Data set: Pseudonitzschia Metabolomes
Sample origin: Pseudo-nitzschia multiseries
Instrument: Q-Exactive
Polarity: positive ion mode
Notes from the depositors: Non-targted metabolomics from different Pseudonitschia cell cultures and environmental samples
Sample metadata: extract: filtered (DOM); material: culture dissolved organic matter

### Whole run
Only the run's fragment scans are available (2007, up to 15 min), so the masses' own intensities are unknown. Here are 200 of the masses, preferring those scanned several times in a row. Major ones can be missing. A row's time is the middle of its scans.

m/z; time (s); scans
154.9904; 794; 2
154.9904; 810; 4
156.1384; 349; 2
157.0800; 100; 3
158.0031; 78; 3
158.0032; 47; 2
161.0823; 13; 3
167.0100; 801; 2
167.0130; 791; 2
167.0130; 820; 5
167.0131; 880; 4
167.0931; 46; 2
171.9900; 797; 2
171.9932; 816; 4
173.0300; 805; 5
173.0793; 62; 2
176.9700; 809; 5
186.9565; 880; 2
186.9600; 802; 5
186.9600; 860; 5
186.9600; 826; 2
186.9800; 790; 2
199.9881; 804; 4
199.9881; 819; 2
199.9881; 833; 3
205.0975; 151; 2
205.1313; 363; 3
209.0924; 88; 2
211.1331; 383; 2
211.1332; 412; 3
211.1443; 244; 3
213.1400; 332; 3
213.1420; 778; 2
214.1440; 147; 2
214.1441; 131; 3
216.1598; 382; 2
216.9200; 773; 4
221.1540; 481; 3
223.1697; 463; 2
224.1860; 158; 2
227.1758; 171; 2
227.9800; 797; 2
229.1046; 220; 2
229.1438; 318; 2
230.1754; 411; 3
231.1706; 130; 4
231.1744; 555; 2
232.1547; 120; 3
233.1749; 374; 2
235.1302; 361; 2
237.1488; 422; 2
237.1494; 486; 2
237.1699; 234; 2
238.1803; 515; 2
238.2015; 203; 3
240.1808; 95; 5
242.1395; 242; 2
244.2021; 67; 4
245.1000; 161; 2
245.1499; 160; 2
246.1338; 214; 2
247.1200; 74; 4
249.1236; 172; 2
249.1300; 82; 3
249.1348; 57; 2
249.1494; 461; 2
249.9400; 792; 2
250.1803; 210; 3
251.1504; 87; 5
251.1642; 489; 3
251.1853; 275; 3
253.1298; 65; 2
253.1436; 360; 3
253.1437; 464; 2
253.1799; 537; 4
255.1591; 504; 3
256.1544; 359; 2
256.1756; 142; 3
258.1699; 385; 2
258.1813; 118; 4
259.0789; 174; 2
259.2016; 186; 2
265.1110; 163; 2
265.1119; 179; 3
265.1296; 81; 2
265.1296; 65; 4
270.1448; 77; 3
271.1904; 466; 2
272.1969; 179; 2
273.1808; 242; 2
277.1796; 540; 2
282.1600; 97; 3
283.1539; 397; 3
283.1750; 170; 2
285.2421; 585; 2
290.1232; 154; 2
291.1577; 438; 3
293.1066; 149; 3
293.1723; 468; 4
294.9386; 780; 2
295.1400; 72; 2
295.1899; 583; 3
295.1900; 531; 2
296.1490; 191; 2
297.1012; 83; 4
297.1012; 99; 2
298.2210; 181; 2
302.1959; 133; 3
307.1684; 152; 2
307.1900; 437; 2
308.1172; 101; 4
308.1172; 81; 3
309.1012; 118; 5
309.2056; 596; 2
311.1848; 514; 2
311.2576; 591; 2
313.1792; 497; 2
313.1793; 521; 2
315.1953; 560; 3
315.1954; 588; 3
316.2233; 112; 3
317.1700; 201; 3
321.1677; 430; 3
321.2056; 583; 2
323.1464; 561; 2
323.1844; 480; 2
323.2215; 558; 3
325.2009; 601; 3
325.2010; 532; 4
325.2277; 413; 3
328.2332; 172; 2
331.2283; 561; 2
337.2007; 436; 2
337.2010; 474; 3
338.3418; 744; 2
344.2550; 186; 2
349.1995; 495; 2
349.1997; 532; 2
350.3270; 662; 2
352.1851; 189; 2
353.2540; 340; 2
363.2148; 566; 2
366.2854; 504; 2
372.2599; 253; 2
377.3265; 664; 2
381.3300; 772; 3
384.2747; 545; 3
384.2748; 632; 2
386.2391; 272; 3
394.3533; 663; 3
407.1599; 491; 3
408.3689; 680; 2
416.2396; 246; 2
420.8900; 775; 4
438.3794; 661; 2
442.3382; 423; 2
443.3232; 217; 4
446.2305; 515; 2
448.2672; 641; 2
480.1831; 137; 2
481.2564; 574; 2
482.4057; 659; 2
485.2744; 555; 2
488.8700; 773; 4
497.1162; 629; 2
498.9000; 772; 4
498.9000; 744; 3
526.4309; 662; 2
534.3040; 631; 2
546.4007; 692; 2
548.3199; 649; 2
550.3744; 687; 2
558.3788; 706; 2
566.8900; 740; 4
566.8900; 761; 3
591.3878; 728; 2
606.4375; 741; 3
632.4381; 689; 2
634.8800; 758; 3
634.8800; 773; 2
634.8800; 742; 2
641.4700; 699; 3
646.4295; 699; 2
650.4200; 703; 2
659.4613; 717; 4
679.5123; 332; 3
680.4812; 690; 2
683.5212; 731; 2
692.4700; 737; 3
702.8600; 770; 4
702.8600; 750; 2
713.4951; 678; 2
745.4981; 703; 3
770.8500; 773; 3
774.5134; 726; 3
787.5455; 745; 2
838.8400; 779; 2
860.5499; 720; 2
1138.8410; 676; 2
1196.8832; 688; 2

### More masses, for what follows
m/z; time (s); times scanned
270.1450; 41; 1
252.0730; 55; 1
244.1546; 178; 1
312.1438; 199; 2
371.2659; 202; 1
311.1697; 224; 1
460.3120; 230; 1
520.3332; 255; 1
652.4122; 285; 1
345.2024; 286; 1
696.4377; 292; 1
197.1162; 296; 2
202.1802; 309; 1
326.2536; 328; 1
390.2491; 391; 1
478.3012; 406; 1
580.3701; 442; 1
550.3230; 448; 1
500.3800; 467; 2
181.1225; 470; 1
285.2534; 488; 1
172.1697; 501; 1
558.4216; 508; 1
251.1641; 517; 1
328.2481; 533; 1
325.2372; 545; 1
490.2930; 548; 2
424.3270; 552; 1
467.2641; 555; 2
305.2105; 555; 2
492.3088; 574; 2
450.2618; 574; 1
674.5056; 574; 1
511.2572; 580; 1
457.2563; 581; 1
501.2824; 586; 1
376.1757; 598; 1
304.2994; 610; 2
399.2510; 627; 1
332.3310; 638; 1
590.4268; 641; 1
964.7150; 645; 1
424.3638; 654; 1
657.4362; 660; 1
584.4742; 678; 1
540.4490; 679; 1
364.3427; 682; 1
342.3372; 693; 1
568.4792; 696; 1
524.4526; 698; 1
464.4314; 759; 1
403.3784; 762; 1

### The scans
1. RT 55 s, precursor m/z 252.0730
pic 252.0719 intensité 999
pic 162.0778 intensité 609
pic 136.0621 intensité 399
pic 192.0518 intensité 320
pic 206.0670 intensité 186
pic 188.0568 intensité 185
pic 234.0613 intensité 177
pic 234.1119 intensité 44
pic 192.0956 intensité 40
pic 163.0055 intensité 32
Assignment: [M+H]+ of C9H9N5O4; best candidate, uncertain: 2-(9H-purin-6-ylamino)butanedioic acid, O=C(O)CC(Nc1ncnc2[nH]cnc12)C(=O)O. Class: Carboxylic acids and derivatives.
Possible structures for C9H9N5O4 [M+H]+ (probability):
  2-(9H-purin-6-ylamino)butanedioic acid, O=C(O)CC(Nc1ncnc2[nH]cnc12)C(=O)O, p=70%
  something else, p=30%
Peak formulas, by exact mass:
  136.0621 C5H6N5+
  162.0778 C7H8N5+ loss of C2H2O4
  188.0568 C8H6N5O+ loss of CH2O2 + H2O
  192.0518 C7H6N5O2+ loss of C2H4O2
  206.0670 C8H8N5O2+ loss of CH2O2
  252.0719 precursor

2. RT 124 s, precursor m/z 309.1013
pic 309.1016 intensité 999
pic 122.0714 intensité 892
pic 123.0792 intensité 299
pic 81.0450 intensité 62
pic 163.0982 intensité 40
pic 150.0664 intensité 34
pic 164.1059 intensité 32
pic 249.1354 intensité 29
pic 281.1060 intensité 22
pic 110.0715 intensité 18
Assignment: [M+H]+ of C13H16N4O3S; best candidate, uncertain: cycotiamine, CC(=C1CCOC(=O)S1)N(C=O)Cc1cnc(C)nc1N.
Possible structures for C13H16N4O3S [M+H]+ (probability):
  cycotiamine, CC(=C1CCOC(=O)S1)N(C=O)Cc1cnc(C)nc1N, p=53%
  something else, p=47%
Peak formulas, by exact mass:
  81.0450 C4H5N2+
  122.0714 C6H8N3+
  123.0792 C6H9N3+•
  163.0982 C8H11N4+
  309.1016 precursor

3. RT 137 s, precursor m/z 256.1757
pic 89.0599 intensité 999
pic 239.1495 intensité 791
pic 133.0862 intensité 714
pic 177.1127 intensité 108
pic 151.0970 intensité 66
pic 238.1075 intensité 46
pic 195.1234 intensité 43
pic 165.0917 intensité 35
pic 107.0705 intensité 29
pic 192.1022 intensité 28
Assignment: [M+NH4]+ of C10H22O6: pentaethylene glycol, OCCOCCOCCOCCOCCO.
Possible structures for C10H22O6 [M+NH4]+ (probability):
  pentaethylene glycol, OCCOCCOCCOCCOCCO, p=91%
  something else, p=9%
Peak formulas, by exact mass:
  89.0599 C4H9O2+
  133.0862 C6H13O3+
  151.0970 C6H15O4+
  177.1127 C8H17O4+
  195.1234 C8H19O5+ loss of C2H7NO
  239.1495 C10H23O6+ loss of NH3

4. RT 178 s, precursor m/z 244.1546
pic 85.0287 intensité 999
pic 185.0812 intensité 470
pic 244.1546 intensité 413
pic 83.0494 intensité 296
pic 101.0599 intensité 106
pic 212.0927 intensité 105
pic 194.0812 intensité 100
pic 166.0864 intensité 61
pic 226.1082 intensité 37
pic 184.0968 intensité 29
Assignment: Level 3: CAR 5:1 | C12H21NO4 | [M+H]+.
Peak formulas, by exact mass:
  83.0494 C5H7O+
  85.0287 C4H5O2+
  101.0599 C5H9O2+
  166.0864 C9H12NO2+
  185.0812 C9H13O4+ loss of C3H9N
  244.1546 precursor

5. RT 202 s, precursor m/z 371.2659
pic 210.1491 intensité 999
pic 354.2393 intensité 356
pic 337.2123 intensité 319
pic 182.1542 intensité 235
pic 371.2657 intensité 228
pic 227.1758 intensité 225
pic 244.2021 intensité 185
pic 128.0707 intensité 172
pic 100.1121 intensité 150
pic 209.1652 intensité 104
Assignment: Likely N'-[6-[(6-amino-6-oxohexanoyl)amino]hexyl]hexanediamide, NC(=O)CCCCC(=O)NCCCCCCNC(=O)CCCCC(N)=O (C18H34N4O4, [M+H]+).
Possible structures for C18H34N4O4 [M+H]+ (probability):
  N'-[6-[(6-amino-6-oxohexanoyl)amino]hexyl]hexanediamide, NC(=O)CCCCC(=O)NCCCCCCNC(=O)CCCCC(N)=O, p=76%
  something else, p=24%
Peak formulas, by exact mass:
  100.1121 C6H14N+
  128.0707 C6H10NO2+
  182.1542 C11H20NO+
  209.1652 C12H21N2O+
  210.1491 C12H20NO2+
  227.1758 C12H23N2O2+
  244.2021 C12H26N3O2+
  354.2393 C18H32N3O4+ loss of NH3
  371.2657 precursor

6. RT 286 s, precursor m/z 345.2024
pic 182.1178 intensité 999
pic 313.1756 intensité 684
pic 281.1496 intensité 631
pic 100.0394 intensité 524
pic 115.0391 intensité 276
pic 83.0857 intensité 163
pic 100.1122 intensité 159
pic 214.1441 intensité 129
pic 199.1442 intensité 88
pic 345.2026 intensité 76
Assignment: Likely COC(=O)CCC(=O)NCCCCCCNC(=O)CCC(=O)OC (C16H28N2O6, [M+H]+).
Possible structures for C16H28N2O6 [M+H]+ (probability):
  COC(=O)CCC(=O)NCCCCCCNC(=O)CCC(=O)OC, p=71%
  something else, p=29%
Peak formulas, by exact mass:
  83.0857 C6H11+
  100.0394 C4H6NO2+
  100.1122 C6H14N+
  115.0391 C5H7O3+
  182.1178 C10H16NO2+
  199.1442 C10H19N2O2+
  214.1441 C11H20NO3+
  281.1496 C14H21N2O4+
  313.1756 C15H25N2O5+ loss of CH4O
  345.2026 precursor

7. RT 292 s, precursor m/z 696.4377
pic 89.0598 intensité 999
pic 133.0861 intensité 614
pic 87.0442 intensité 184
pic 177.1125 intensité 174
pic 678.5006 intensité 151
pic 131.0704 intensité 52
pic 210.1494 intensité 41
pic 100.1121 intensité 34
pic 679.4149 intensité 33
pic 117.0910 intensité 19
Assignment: Likely HO-PEG15-OH, OCCOCCOCCOCCOCCOCCOCCOCCOCCOCCOCCOCCOCCOCCOCCO (C30H62O16, [M+NH4]+).
Possible structures for C30H62O16 [M+NH4]+ (probability):
  HO-PEG15-OH, OCCOCCOCCOCCOCCOCCOCCOCCOCCOCCOCCOCCOCCOCCOCCO, p=89%
  something else, p=11%
Peak formulas, by exact mass:
  87.0442 C4H7O2+
  89.0598 C4H9O2+
  131.0704 C6H11O3+
  133.0861 C6H13O3+
  177.1125 C8H17O4+
  210.1494 C12H20NO2+

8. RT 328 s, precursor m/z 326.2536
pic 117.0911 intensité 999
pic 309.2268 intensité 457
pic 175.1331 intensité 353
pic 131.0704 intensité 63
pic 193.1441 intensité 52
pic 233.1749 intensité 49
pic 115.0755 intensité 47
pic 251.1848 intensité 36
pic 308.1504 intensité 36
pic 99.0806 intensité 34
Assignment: [M+NH4]+ of C15H32O6; a weak lead is PPG (5), CC(O)COC(C)COC(C)COC(C)COC(C)CO or something close to it.
Possible structures for C15H32O6 [M+NH4]+ (probability):
  PPG (5), CC(O)COC(C)COC(C)COC(C)COC(C)CO, p=33%
  OCCCOCCCOCCCOCCCOCCCO, p=22%
  CC(O)COCC(C)OCC(C)OCC(C)OCC(C)O (in silico), p=6%
  CC(O)COC(C)COCC(C)OCC(C)OCC(C)O, p=4%
  CC(O)COCC(C)OC(C)COCC(C)OC(C)CO, p=3%
  something else, p=32%
Peak formulas, by exact mass:
  115.0755 C6H11O2+
  117.0911 C6H13O2+
  131.0704 C6H11O3+
  175.1331 C9H19O3+
  193.1441 C9H21O4+
  233.1749 C12H25O4+
  309.2268 C15H33O6+ loss of NH3

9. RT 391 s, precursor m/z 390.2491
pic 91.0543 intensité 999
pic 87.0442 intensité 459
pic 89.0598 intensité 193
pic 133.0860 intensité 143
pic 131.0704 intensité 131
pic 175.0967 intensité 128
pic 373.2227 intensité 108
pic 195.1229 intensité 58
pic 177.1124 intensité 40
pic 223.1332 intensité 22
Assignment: Likely OCCOCCOCCOCCOCCOCCOCc1ccccc1 (C19H32O7, [M+NH4]+).
Possible structures for C19H32O7 [M+NH4]+ (probability):
  OCCOCCOCCOCCOCCOCCOCc1ccccc1, p=74%
  something else, p=26%
Peak formulas, by exact mass:
  87.0442 C4H7O2+
  89.0598 C4H9O2+
  91.0543 C7H7+ benzyl/tropylium
  131.0704 C6H11O3+
  133.0860 C6H13O3+
  175.0967 C8H15O4+
  195.1229 C8H19O5+
  373.2227 C19H33O7+ loss of NH3

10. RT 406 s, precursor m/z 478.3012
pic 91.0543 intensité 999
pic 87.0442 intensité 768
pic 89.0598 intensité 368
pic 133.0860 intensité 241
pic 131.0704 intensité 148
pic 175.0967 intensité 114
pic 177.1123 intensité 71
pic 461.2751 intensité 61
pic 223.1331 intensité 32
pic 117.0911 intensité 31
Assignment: [M+NH4]+ of C23H40O9; best candidate, uncertain: OCCOCCOCCOCCOCCOCCOCCOCCOCc1ccccc1.
Possible structures for C23H40O9 [M+NH4]+ (probability):
  OCCOCCOCCOCCOCCOCCOCCOCCOCc1ccccc1, p=63%
  OCCOCCOCCOCCOCCOCCOCCOCC(O)Cc1ccccc1, p=3%
  something else, p=34%
Peak formulas, by exact mass:
  87.0442 C4H7O2+
  89.0598 C4H9O2+
  91.0543 C7H7+
  131.0704 C6H11O3+
  133.0860 C6H13O3+
  175.0967 C8H15O4+
  177.1123 C8H17O4+
  461.2751 C23H41O9+ loss of NH3

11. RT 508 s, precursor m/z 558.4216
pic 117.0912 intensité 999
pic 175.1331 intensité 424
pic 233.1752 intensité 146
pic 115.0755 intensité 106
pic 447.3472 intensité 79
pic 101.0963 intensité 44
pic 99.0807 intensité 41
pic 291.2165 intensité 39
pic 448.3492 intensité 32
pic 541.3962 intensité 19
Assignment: [M+NH4]+ of C27H56O10; best candidate, uncertain: PPG (9), CC(O)COC(C)COC(C)COC(C)COC(C)COC(C)COC(C)COC(C)COC(C)CO. Class: Organooxygen compounds.
Possible structures for C27H56O10 [M+NH4]+ (probability):
  PPG (9), CC(O)COC(C)COC(C)COC(C)COC(C)COC(C)COC(C)COC(C)COC(C)CO, p=67%
  something else, p=33%
Peak formulas, by exact mass:
  99.0807 C6H11O+
  101.0963 C6H13O+
  115.0755 C6H11O2+
  117.0912 C6H13O2+
  175.1331 C9H19O3+
  233.1752 C12H25O4+

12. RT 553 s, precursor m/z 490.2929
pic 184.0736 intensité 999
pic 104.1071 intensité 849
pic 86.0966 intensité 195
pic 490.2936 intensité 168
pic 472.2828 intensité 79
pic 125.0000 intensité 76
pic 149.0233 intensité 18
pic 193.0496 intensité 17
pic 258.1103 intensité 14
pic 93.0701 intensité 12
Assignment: lysophosphatidylcholine; LPC 16:3; C24H44NO7P; [M+H]+.
Peak formulas, by exact mass:
  86.0966 C5H12N+
  104.1071 C5H14NO+
  125.0000 C2H6O4P+
  184.0736 C5H15NO4P+
  472.2828 C24H43NO6P+ loss of H2O
  490.2936 precursor

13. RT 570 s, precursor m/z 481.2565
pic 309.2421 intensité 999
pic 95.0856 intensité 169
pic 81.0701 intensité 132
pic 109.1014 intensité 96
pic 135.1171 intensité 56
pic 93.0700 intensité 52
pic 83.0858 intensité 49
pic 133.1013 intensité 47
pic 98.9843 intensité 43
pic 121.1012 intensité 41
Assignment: [M+H]+ of LPG 16:2, C22H41O9P.
Peak formulas, by exact mass:
  81.0701 C6H9+
  83.0858 C6H11+
  93.0700 C7H9+
  95.0856 C7H11+
  98.9843 H4O4P+
  109.1014 C8H13+
  121.1012 C9H13+
  133.1013 C10H13+
  135.1171 C10H15+
  309.2421 C19H33O3+

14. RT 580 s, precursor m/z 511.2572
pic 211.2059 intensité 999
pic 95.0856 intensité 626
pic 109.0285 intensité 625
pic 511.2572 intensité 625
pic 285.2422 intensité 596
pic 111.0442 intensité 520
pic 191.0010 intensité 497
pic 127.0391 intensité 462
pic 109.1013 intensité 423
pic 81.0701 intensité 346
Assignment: A weak lead: SQMG 14:0, C23H44O11S, [M+H-H2O]+.
Peak formulas, by exact mass:
  81.0701 C6H9+
  95.0856 C7H11+
  109.0285 C6H5O2+
  109.1013 C8H13+
  111.0442 C6H7O2+
  127.0391 C6H7O3+
  191.0010 C6H7O5S+
  211.2059 C14H27O+
  285.2422 C17H33O3+
  511.2572 precursor

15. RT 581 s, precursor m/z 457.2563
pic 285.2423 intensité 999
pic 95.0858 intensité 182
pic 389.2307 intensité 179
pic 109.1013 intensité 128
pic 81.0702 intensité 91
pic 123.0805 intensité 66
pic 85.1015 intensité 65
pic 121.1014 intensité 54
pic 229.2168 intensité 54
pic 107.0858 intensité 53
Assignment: Probably LPG 14:0, C20H41O9P, as [M+H]+.
Peak formulas, by exact mass:
  81.0702 C6H9+
  85.1015 C6H13+
  95.0858 C7H11+
  107.0858 C8H11+
  109.1013 C8H13+
  121.1014 C9H13+
  123.0805 C8H11O+
  229.2168 C14H29O2+
  285.2423 C17H33O3+
  389.2307 C16H38O8P+ loss of C4H4O

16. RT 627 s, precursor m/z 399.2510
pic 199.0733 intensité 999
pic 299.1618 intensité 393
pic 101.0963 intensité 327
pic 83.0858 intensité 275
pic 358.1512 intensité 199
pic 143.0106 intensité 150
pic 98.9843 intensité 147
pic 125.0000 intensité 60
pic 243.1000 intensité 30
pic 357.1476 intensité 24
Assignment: Formula C18H39O7P, ion [M+H]+. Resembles Tri(butoxyethyl)phosphate (CCCCOCCOP(=O)(OCCOCCCC)OCCOCCCC) but not peak for peak; possibly an isomer.
Peak formulas, by exact mass:
  83.0858 C6H11+
  98.9843 H4O4P+
  101.0963 C6H13O+
  125.0000 C2H6O4P+
  143.0106 C2H8O5P+
  199.0733 C6H16O5P+
  243.1000 C8H20O6P+
  299.1618 C12H28O6P+

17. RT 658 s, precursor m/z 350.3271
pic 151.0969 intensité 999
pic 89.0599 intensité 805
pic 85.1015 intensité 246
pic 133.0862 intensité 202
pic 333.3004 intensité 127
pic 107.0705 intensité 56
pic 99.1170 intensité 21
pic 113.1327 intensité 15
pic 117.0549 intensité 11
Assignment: [M+NH4]+ of C19H40O4; a weak lead is 2-[2-(2-tridecoxyethoxy)ethoxy]ethanol, CCCCCCCCCCCCCOCCOCCOCCO or something close to it.
Peak formulas, by exact mass:
  85.1015 C6H13+
  107.0705 C4H11O3+
  151.0969 C6H15O4+
  333.3004 C19H41O4+ loss of NH3

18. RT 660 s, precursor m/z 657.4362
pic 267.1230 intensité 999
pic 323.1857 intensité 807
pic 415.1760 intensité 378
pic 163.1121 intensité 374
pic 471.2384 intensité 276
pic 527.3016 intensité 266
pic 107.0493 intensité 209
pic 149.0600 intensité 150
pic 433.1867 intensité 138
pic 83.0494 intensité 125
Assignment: [M+H]+ of C39H60O8; best candidate, uncertain: CC(C)(C)c1cc(CCC(=O)OCC(CO)(CO)COC(=O)CCc2cc(C(C)(C)C)c(O)c(C(C)(C)C)c2)cc(C(C)(C)C)c1O. Class: Benzene and substituted derivatives.
Possible structures for C39H60O8 [M+H]+ (probability):
  CC(C)(C)c1cc(CCC(=O)OCC(CO)(CO)COC(=O)CCc2cc(C(C)(C)C)c(O)c(C(C)(C)C)c2)cc(C(C)(C)C)c1O, p=61%
  CC(C)(C)c1cc(CCC(=O)OCC(C)(COC(=O)CCc2cc(C(C)(C)C)c(O)c(C(C)(C)C)c2)C(O)O)cc(C(C)(C)C)c1O, p=7%
  something else, p=32%
Peak formulas, by exact mass:
  83.0494 C5H7O+
  107.0493 C7H7O+
  149.0600 C9H9O2+
  163.1121 C11H15O+
  267.1230 C14H19O5+
  323.1857 C18H27O5+
  415.1760 C23H27O7+
  433.1867 C23H29O8+
  471.2384 C27H35O7+
  527.3016 C31H43O7+

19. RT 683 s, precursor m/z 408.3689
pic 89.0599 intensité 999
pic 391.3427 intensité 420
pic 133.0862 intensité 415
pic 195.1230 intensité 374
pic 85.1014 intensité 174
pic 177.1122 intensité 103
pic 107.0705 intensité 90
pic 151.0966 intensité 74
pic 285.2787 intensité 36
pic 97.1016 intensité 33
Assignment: [M+NH4]+ of C22H46O5; a weak lead is 2-[2-[2-(2-tetradecoxyethoxy)ethoxy]ethoxy]ethanol, CCCCCCCCCCCCCCOCCOCCOCCOCCO or something close to it.
Peak formulas, by exact mass:
  85.1014 C6H13+
  107.0705 C4H11O3+
  151.0966 C6H15O4+
  195.1230 C8H19O5+
  391.3427 C22H47O5+ loss of NH3

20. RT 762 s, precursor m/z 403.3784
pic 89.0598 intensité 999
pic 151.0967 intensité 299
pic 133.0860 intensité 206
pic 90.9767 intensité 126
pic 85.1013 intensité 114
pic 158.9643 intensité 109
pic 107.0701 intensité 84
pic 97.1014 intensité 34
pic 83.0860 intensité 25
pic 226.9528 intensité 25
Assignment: [M+H]+ of C24H50O4; a weak lead is 2-[2-(2-octadecoxyethoxy)ethoxy]ethanol, CCCCCCCCCCCCCCCCCCOCCOCCOCCO or something close to it. Class: Organooxygen compounds.
Peak formulas, by exact mass:
  85.1013 C6H13+
  107.0701 C4H11O3+
  151.0967 C6H15O4+

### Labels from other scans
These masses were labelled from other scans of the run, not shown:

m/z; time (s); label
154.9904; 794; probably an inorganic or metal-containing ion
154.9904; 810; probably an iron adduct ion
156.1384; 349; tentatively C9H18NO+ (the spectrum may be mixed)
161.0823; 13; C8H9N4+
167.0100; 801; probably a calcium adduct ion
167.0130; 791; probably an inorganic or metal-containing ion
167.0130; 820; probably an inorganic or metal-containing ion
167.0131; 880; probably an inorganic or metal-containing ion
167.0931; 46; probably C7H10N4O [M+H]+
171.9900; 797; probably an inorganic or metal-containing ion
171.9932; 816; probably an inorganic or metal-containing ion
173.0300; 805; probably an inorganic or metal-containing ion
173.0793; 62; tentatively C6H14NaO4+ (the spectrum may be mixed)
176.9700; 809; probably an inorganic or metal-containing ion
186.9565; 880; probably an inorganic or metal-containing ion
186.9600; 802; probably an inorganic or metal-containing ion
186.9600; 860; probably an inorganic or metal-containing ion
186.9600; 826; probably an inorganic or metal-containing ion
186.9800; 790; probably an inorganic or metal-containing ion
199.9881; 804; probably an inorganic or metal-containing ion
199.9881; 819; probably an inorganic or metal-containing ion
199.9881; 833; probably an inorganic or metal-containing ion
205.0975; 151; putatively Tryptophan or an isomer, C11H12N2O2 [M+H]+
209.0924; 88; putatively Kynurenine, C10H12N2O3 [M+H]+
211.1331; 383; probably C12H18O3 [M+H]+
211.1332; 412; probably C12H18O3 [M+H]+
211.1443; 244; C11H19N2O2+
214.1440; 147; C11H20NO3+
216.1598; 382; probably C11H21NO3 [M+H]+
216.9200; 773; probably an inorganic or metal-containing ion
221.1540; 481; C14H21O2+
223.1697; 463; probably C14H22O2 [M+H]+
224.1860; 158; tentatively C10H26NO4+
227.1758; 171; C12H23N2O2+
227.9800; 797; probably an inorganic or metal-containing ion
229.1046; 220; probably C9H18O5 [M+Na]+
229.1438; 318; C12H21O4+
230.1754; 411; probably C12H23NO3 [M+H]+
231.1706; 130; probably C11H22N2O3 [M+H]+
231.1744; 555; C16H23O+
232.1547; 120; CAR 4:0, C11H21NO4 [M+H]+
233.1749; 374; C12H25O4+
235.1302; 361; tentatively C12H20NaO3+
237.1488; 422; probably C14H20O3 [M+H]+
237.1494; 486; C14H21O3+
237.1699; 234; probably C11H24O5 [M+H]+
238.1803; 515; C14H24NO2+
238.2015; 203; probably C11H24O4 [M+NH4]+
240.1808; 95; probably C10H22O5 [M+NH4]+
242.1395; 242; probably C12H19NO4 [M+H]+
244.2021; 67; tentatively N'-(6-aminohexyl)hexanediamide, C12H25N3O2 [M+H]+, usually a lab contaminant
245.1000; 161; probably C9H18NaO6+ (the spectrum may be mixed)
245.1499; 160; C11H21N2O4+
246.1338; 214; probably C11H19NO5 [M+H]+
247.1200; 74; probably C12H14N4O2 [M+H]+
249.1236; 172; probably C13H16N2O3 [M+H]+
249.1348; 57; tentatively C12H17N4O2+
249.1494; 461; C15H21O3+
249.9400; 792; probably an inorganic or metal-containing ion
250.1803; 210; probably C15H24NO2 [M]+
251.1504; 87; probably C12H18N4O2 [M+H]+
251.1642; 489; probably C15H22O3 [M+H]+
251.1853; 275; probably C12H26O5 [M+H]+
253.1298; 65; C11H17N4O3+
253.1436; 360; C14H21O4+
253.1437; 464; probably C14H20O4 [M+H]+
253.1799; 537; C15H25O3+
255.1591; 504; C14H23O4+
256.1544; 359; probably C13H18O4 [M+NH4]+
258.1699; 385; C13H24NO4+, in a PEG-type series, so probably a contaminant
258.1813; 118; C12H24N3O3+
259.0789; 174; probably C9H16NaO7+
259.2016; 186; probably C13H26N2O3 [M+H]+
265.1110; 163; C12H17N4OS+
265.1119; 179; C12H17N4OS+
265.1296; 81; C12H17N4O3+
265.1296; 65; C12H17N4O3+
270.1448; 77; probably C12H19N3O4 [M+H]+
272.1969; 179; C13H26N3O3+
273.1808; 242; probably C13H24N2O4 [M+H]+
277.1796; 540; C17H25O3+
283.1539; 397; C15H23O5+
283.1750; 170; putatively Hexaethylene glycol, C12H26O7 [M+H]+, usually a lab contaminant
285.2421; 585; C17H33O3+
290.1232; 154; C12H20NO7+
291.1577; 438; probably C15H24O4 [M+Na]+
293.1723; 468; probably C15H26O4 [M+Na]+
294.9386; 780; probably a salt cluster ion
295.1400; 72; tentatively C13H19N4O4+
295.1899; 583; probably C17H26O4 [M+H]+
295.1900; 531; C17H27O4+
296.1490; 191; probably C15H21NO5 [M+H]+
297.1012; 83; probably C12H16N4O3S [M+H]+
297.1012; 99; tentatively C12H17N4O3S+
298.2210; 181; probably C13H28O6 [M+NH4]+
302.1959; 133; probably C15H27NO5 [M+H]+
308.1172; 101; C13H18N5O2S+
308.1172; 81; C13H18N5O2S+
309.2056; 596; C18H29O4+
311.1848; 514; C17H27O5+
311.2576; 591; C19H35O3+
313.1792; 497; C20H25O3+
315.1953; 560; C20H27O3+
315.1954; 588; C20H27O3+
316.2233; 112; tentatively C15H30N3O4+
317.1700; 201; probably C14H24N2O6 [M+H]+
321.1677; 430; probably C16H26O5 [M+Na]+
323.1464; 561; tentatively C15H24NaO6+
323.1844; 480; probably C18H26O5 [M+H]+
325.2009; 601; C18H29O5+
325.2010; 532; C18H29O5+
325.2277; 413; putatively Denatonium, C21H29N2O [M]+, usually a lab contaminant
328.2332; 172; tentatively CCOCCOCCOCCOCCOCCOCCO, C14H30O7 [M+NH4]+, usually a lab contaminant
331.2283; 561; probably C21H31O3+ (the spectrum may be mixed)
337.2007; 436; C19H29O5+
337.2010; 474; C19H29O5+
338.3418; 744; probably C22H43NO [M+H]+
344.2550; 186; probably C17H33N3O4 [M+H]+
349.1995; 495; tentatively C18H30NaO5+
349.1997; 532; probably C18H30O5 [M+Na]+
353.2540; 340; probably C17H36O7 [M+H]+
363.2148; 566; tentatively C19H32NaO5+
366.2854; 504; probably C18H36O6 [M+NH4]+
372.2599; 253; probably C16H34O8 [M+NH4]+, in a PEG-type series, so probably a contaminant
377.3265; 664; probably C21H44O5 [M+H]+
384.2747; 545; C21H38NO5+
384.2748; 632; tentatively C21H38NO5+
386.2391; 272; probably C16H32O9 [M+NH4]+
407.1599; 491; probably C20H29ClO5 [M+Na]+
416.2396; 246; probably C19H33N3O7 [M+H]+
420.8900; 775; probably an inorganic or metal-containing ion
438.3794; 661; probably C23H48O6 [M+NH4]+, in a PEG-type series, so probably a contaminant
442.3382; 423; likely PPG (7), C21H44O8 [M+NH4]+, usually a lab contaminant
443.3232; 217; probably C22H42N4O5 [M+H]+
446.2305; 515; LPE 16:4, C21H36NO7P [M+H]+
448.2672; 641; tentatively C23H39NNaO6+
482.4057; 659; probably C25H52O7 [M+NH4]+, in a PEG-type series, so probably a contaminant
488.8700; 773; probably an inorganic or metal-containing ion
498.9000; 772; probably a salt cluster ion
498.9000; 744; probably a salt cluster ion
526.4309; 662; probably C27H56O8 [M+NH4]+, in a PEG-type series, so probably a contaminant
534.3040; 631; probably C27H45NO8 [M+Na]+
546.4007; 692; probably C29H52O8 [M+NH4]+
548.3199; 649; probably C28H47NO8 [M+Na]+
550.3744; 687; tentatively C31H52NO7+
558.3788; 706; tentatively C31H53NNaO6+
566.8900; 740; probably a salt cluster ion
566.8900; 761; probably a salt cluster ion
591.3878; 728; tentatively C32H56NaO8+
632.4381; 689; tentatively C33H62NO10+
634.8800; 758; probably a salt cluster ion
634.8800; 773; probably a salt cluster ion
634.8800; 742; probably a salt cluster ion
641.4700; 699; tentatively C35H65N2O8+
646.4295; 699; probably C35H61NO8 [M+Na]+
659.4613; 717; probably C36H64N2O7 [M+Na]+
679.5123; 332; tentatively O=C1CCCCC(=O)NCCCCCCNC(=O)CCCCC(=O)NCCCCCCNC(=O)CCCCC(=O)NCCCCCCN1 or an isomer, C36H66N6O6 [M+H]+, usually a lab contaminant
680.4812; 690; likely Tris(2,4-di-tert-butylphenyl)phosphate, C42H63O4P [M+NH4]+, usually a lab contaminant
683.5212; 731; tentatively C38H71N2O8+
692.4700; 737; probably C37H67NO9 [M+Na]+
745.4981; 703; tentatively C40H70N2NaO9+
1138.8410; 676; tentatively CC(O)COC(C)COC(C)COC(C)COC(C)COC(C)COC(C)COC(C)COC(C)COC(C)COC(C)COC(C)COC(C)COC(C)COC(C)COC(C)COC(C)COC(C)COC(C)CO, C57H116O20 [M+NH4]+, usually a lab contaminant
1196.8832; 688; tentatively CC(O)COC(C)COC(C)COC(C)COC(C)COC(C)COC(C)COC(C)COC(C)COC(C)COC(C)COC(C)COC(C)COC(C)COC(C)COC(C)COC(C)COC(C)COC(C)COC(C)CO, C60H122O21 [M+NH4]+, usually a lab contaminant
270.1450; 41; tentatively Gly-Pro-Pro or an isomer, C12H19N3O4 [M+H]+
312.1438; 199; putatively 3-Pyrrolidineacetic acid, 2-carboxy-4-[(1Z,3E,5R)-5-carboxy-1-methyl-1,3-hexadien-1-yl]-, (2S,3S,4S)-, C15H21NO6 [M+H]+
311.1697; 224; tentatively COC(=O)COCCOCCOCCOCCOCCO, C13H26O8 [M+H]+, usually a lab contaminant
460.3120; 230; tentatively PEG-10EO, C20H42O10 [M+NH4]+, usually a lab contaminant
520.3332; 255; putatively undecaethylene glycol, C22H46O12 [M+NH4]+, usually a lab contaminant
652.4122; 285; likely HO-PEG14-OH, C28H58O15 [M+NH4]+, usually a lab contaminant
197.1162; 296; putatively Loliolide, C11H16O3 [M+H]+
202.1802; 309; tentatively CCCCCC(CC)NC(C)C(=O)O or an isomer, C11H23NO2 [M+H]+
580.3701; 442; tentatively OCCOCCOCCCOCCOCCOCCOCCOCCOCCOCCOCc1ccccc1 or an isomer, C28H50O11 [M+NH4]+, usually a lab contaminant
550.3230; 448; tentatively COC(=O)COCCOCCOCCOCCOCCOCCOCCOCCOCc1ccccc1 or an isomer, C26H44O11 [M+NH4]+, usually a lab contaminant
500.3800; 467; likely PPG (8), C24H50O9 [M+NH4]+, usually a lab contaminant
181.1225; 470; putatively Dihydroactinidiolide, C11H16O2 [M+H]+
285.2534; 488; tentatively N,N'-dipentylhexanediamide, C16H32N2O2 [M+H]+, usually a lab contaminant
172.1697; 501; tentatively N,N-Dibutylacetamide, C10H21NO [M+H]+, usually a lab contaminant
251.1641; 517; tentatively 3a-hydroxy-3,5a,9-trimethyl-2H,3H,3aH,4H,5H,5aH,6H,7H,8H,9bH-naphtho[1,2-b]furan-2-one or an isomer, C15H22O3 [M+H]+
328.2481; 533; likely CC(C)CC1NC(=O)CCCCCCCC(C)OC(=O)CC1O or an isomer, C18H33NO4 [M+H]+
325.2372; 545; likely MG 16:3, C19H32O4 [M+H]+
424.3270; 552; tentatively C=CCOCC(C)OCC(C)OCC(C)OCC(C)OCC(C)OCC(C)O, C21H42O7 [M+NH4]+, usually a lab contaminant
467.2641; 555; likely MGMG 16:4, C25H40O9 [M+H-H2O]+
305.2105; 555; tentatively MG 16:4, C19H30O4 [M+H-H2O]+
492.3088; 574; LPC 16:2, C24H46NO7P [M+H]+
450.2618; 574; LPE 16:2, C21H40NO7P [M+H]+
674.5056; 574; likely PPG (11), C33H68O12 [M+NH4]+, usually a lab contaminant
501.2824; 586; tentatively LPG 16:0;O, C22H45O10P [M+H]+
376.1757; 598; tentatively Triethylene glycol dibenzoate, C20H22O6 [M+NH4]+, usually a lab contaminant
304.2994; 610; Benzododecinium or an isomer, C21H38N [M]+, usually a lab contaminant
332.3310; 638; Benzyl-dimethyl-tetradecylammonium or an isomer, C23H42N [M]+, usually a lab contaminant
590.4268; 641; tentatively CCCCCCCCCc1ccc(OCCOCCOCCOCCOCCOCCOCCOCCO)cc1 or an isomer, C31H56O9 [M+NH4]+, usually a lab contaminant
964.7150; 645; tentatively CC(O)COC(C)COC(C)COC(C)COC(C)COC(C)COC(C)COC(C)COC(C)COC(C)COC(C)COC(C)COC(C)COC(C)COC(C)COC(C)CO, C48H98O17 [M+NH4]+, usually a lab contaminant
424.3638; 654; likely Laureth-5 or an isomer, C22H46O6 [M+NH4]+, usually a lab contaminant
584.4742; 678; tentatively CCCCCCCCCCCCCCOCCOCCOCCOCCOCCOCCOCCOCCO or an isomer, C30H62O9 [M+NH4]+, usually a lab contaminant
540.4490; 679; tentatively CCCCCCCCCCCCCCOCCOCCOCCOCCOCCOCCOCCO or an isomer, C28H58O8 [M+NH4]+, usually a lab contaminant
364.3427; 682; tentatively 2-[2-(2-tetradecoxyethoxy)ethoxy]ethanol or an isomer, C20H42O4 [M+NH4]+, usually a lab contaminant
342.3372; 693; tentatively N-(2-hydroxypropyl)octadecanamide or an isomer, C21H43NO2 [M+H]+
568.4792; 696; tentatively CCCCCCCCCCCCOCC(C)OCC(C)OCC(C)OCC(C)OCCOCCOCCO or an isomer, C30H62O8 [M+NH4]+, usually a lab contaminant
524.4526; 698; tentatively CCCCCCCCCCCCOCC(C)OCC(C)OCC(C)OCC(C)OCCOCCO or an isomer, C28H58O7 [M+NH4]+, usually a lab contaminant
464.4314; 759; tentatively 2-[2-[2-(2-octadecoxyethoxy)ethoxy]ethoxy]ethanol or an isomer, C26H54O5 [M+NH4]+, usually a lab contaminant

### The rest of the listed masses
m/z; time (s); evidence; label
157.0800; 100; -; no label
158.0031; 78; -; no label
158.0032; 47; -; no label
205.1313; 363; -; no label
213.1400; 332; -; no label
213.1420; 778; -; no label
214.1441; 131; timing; probably [M+H-NH3]+ of the molecule that gives 231.1706 (C11H22N2O3)
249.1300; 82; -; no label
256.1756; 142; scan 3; pentaethylene glycol, C10H22O6 [M+NH4]+, usually a lab contaminant
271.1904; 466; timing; probably [M+H]+ of the molecule that gives 293.1723 (C15H26O4)
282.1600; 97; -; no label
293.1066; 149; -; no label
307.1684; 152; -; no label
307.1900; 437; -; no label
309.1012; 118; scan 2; tentatively cycotiamine, C13H16N4O3S [M+H]+
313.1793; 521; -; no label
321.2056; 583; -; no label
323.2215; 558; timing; probably [M+H]+ of the molecule that gives 305.2105 (tentatively MG 16:4)
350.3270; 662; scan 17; tentatively 2-[2-(2-tridecoxyethoxy)ethoxy]ethanol or an isomer, C19H40O4 [M+NH4]+, usually a lab contaminant
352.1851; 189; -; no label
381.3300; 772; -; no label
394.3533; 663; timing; probably [M+NH4]+ of the molecule that gives 377.3265 (C21H44O5)
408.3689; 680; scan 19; tentatively 2-[2-[2-(2-tetradecoxyethoxy)ethoxy]ethoxy]ethanol or an isomer, C22H46O5 [M+NH4]+, usually a lab contaminant
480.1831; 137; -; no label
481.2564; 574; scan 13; LPG 16:2, C22H41O9P [M+H]+
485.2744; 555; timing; probably [M+H]+ of the molecule that gives 467.2641 (likely MGMG 16:4)
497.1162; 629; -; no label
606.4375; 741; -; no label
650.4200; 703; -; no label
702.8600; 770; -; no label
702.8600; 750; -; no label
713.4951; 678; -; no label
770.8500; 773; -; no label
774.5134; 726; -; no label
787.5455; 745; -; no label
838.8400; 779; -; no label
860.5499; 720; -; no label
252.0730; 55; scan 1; tentatively 2-(9H-purin-6-ylamino)butanedioic acid, C9H9N5O4 [M+H]+
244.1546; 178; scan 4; CAR 5:1, C12H21NO4 [M+H]+
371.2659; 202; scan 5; likely N'-[6-[(6-amino-6-oxohexanoyl)amino]hexyl]hexanediamide, C18H34N4O4 [M+H]+, usually a lab contaminant
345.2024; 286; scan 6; likely COC(=O)CCC(=O)NCCCCCCNC(=O)CCC(=O)OC, C16H28N2O6 [M+H]+, usually a lab contaminant
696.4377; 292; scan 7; likely HO-PEG15-OH, C30H62O16 [M+NH4]+, usually a lab contaminant
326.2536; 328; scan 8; tentatively PPG (5) or an isomer, C15H32O6 [M+NH4]+, usually a lab contaminant
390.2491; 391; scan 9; likely OCCOCCOCCOCCOCCOCCOCc1ccccc1, C19H32O7 [M+NH4]+, usually a lab contaminant
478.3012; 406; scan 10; tentatively OCCOCCOCCOCCOCCOCCOCCOCCOCc1ccccc1, C23H40O9 [M+NH4]+, usually a lab contaminant
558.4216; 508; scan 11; tentatively PPG (9), C27H56O10 [M+NH4]+, usually a lab contaminant
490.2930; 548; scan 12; LPC 16:3, C24H44NO7P [M+H]+
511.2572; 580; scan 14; tentatively SQMG 14:0, C23H44O11S [M+H-H2O]+
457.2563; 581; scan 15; likely LPG 14:0, C20H41O9P [M+H]+
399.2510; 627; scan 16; tentatively Tri(butoxyethyl)phosphate or an isomer, C18H39O7P [M+H]+, usually a lab contaminant
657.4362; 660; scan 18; tentatively CC(C)(C)c1cc(CCC(=O)OCC(CO)(CO)COC(=O)CCc2cc(C(C)(C)C)c(O)c(C(C)(C)C)c2)cc(C(C)(C)C)c1O, C39H60O8 [M+H]+, usually a lab contaminant
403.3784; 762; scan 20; tentatively 2-[2-(2-octadecoxyethoxy)ethoxy]ethanol or an isomer, C24H50O4 [M+H]+, usually a lab contaminant

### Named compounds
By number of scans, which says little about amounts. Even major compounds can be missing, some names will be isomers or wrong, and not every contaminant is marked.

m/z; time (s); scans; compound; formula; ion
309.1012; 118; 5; tentatively cycotiamine; C13H16N4O3S; [M+H]+
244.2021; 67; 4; tentatively N'-(6-aminohexyl)hexanediamide, usually a lab contaminant; C12H25N3O2; [M+H]+
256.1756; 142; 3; pentaethylene glycol, usually a lab contaminant; C10H22O6; [M+NH4]+
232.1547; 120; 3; CAR 4:0; C11H21NO4; [M+H]+
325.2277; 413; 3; putatively Denatonium, usually a lab contaminant; C21H29N2O; [M]+
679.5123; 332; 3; tentatively O=C1CCCCC(=O)NCCCCCCNC(=O)CCCCC(=O)NCCCCCCNC(=O)CCCCC(=O)NCCCCCCN1 or an isomer, usually a lab contaminant; C36H66N6O6; [M+H]+
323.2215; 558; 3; tentatively MG 16:4; C19H30O4; probably [M+H]+
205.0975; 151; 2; putatively Tryptophan or an isomer; C11H12N2O2; [M+H]+
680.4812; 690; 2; likely Tris(2,4-di-tert-butylphenyl)phosphate, usually a lab contaminant; C42H63O4P; [M+NH4]+
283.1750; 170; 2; putatively Hexaethylene glycol, usually a lab contaminant; C12H26O7; [M+H]+
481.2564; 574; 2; LPG 16:2; C22H41O9P; [M+H]+
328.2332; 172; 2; tentatively CCOCCOCCOCCOCCOCCOCCO, usually a lab contaminant; C14H30O7; [M+NH4]+
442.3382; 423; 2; likely PPG (7), usually a lab contaminant; C21H44O8; [M+NH4]+
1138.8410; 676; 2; tentatively CC(O)COC(C)COC(C)COC(C)COC(C)COC(C)COC(C)COC(C)COC(C)COC(C)COC(C)COC(C)COC(C)COC(C)COC(C)COC(C)COC(C)COC(C)COC(C)CO, usually a lab contaminant; C57H116O20; [M+NH4]+
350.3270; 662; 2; tentatively 2-[2-(2-tridecoxyethoxy)ethoxy]ethanol or an isomer, usually a lab contaminant; C19H40O4; [M+NH4]+
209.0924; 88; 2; putatively Kynurenine; C10H12N2O3; [M+H]+
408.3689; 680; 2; tentatively 2-[2-[2-(2-tetradecoxyethoxy)ethoxy]ethoxy]ethanol or an isomer, usually a lab contaminant; C22H46O5; [M+NH4]+
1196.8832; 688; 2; tentatively CC(O)COC(C)COC(C)COC(C)COC(C)COC(C)COC(C)COC(C)COC(C)COC(C)COC(C)COC(C)COC(C)COC(C)COC(C)COC(C)COC(C)COC(C)COC(C)COC(C)CO, usually a lab contaminant; C60H122O21; [M+NH4]+
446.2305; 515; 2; LPE 16:4; C21H36NO7P; [M+H]+
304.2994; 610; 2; Benzododecinium or an isomer, usually a lab contaminant; C21H38N; [M]+
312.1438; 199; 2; putatively 3-Pyrrolidineacetic acid, 2-carboxy-4-[(1Z,3E,5R)-5-carboxy-1-methyl-1,3-hexadien-1-yl]-, (2S,3S,4S)-; C15H21NO6; [M+H]+
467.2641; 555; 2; likely MGMG 16:4; C25H40O9; [M+H-H2O]+
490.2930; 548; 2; LPC 16:3; C24H44NO7P; [M+H]+
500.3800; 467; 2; likely PPG (8), usually a lab contaminant; C24H50O9; [M+NH4]+
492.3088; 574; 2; LPC 16:2; C24H46NO7P; [M+H]+
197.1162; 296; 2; putatively Loliolide; C11H16O3; [M+H]+
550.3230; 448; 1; tentatively COC(=O)COCCOCCOCCOCCOCCOCCOCCOCCOCc1ccccc1 or an isomer, usually a lab contaminant; C26H44O11; [M+NH4]+
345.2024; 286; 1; likely COC(=O)CCC(=O)NCCCCCCNC(=O)CCC(=O)OC, usually a lab contaminant; C16H28N2O6; [M+H]+
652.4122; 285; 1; likely HO-PEG14-OH, usually a lab contaminant; C28H58O15; [M+NH4]+
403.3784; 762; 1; tentatively 2-[2-(2-octadecoxyethoxy)ethoxy]ethanol or an isomer, usually a lab contaminant; C24H50O4; [M+H]+
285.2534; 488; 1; tentatively N,N'-dipentylhexanediamide, usually a lab contaminant; C16H32N2O2; [M+H]+
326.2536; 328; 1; tentatively PPG (5) or an isomer, usually a lab contaminant; C15H32O6; [M+NH4]+
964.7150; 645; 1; tentatively CC(O)COC(C)COC(C)COC(C)COC(C)COC(C)COC(C)COC(C)COC(C)COC(C)COC(C)COC(C)COC(C)COC(C)COC(C)COC(C)CO, usually a lab contaminant; C48H98O17; [M+NH4]+
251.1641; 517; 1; tentatively 3a-hydroxy-3,5a,9-trimethyl-2H,3H,3aH,4H,5H,5aH,6H,7H,8H,9bH-naphtho[1,2-b]furan-2-one or an isomer; C15H22O3; [M+H]+
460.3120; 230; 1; tentatively PEG-10EO, usually a lab contaminant; C20H42O10; [M+NH4]+
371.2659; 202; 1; likely N'-[6-[(6-amino-6-oxohexanoyl)amino]hexyl]hexanediamide, usually a lab contaminant; C18H34N4O4; [M+H]+
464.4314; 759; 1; tentatively 2-[2-[2-(2-octadecoxyethoxy)ethoxy]ethoxy]ethanol or an isomer, usually a lab contaminant; C26H54O5; [M+NH4]+
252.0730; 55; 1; tentatively 2-(9H-purin-6-ylamino)butanedioic acid; C9H9N5O4; [M+H]+
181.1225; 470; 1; putatively Dihydroactinidiolide; C11H16O2; [M+H]+
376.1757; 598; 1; tentatively Triethylene glycol dibenzoate, usually a lab contaminant; C20H22O6; [M+NH4]+
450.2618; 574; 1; LPE 16:2; C21H40NO7P; [M+H]+
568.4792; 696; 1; tentatively CCCCCCCCCCCCOCC(C)OCC(C)OCC(C)OCC(C)OCCOCCOCCO or an isomer, usually a lab contaminant; C30H62O8; [M+NH4]+
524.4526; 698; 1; tentatively CCCCCCCCCCCCOCC(C)OCC(C)OCC(C)OCC(C)OCCOCCO or an isomer, usually a lab contaminant; C28H58O7; [M+NH4]+
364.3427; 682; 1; tentatively 2-[2-(2-tetradecoxyethoxy)ethoxy]ethanol or an isomer, usually a lab contaminant; C20H42O4; [M+NH4]+
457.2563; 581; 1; likely LPG 14:0; C20H41O9P; [M+H]+
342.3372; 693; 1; tentatively N-(2-hydroxypropyl)octadecanamide or an isomer; C21H43NO2; [M+H]+
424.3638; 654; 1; likely Laureth-5 or an isomer, usually a lab contaminant; C22H46O6; [M+NH4]+
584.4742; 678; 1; tentatively CCCCCCCCCCCCCCOCCOCCOCCOCCOCCOCCOCCOCCO or an isomer, usually a lab contaminant; C30H62O9; [M+NH4]+
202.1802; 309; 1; tentatively CCCCCC(CC)NC(C)C(=O)O or an isomer; C11H23NO2; [M+H]+
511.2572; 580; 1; tentatively SQMG 14:0; C23H44O11S; [M+H-H2O]+
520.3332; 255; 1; putatively undecaethylene glycol, usually a lab contaminant; C22H46O12; [M+NH4]+
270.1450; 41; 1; tentatively Gly-Pro-Pro or an isomer; C12H19N3O4; [M+H]+
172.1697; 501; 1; tentatively N,N-Dibutylacetamide, usually a lab contaminant; C10H21NO; [M+H]+
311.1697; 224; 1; tentatively COC(=O)COCCOCCOCCOCCOCCO, usually a lab contaminant; C13H26O8; [M+H]+
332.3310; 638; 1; Benzyl-dimethyl-tetradecylammonium or an isomer, usually a lab contaminant; C23H42N; [M]+
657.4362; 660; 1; tentatively CC(C)(C)c1cc(CCC(=O)OCC(CO)(CO)COC(=O)CCc2cc(C(C)(C)C)c(O)c(C(C)(C)C)c2)cc(C(C)(C)C)c1O, usually a lab contaminant; C39H60O8; [M+H]+
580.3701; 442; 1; tentatively OCCOCCOCCCOCCOCCOCCOCCOCCOCCOCCOCc1ccccc1 or an isomer, usually a lab contaminant; C28H50O11; [M+NH4]+
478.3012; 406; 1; tentatively OCCOCCOCCOCCOCCOCCOCCOCCOCc1ccccc1, usually a lab contaminant; C23H40O9; [M+NH4]+
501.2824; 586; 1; tentatively LPG 16:0;O; C22H45O10P; [M+H]+
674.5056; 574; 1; likely PPG (11), usually a lab contaminant; C33H68O12; [M+NH4]+
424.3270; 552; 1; tentatively C=CCOCC(C)OCC(C)OCC(C)OCC(C)OCC(C)OCC(C)O, usually a lab contaminant; C21H42O7; [M+NH4]+
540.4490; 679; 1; tentatively CCCCCCCCCCCCCCOCCOCCOCCOCCOCCOCCOCCO or an isomer, usually a lab contaminant; C28H58O8; [M+NH4]+
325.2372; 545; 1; likely MG 16:3; C19H32O4; [M+H]+
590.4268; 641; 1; tentatively CCCCCCCCCc1ccc(OCCOCCOCCOCCOCCOCCOCCOCCO)cc1 or an isomer, usually a lab contaminant; C31H56O9; [M+NH4]+
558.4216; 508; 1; tentatively PPG (9), usually a lab contaminant; C27H56O10; [M+NH4]+
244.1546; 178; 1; CAR 5:1; C12H21NO4; [M+H]+
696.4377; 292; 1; likely HO-PEG15-OH, usually a lab contaminant; C30H62O16; [M+NH4]+
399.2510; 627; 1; tentatively Tri(butoxyethyl)phosphate or an isomer, usually a lab contaminant; C18H39O7P; [M+H]+
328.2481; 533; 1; likely CC(C)CC1NC(=O)CCCCCCCC(C)OC(=O)CC1O or an isomer; C18H33NO4; [M+H]+
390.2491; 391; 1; likely OCCOCCOCCOCCOCCOCCOCc1ccccc1, usually a lab contaminant; C19H32O7; [M+NH4]+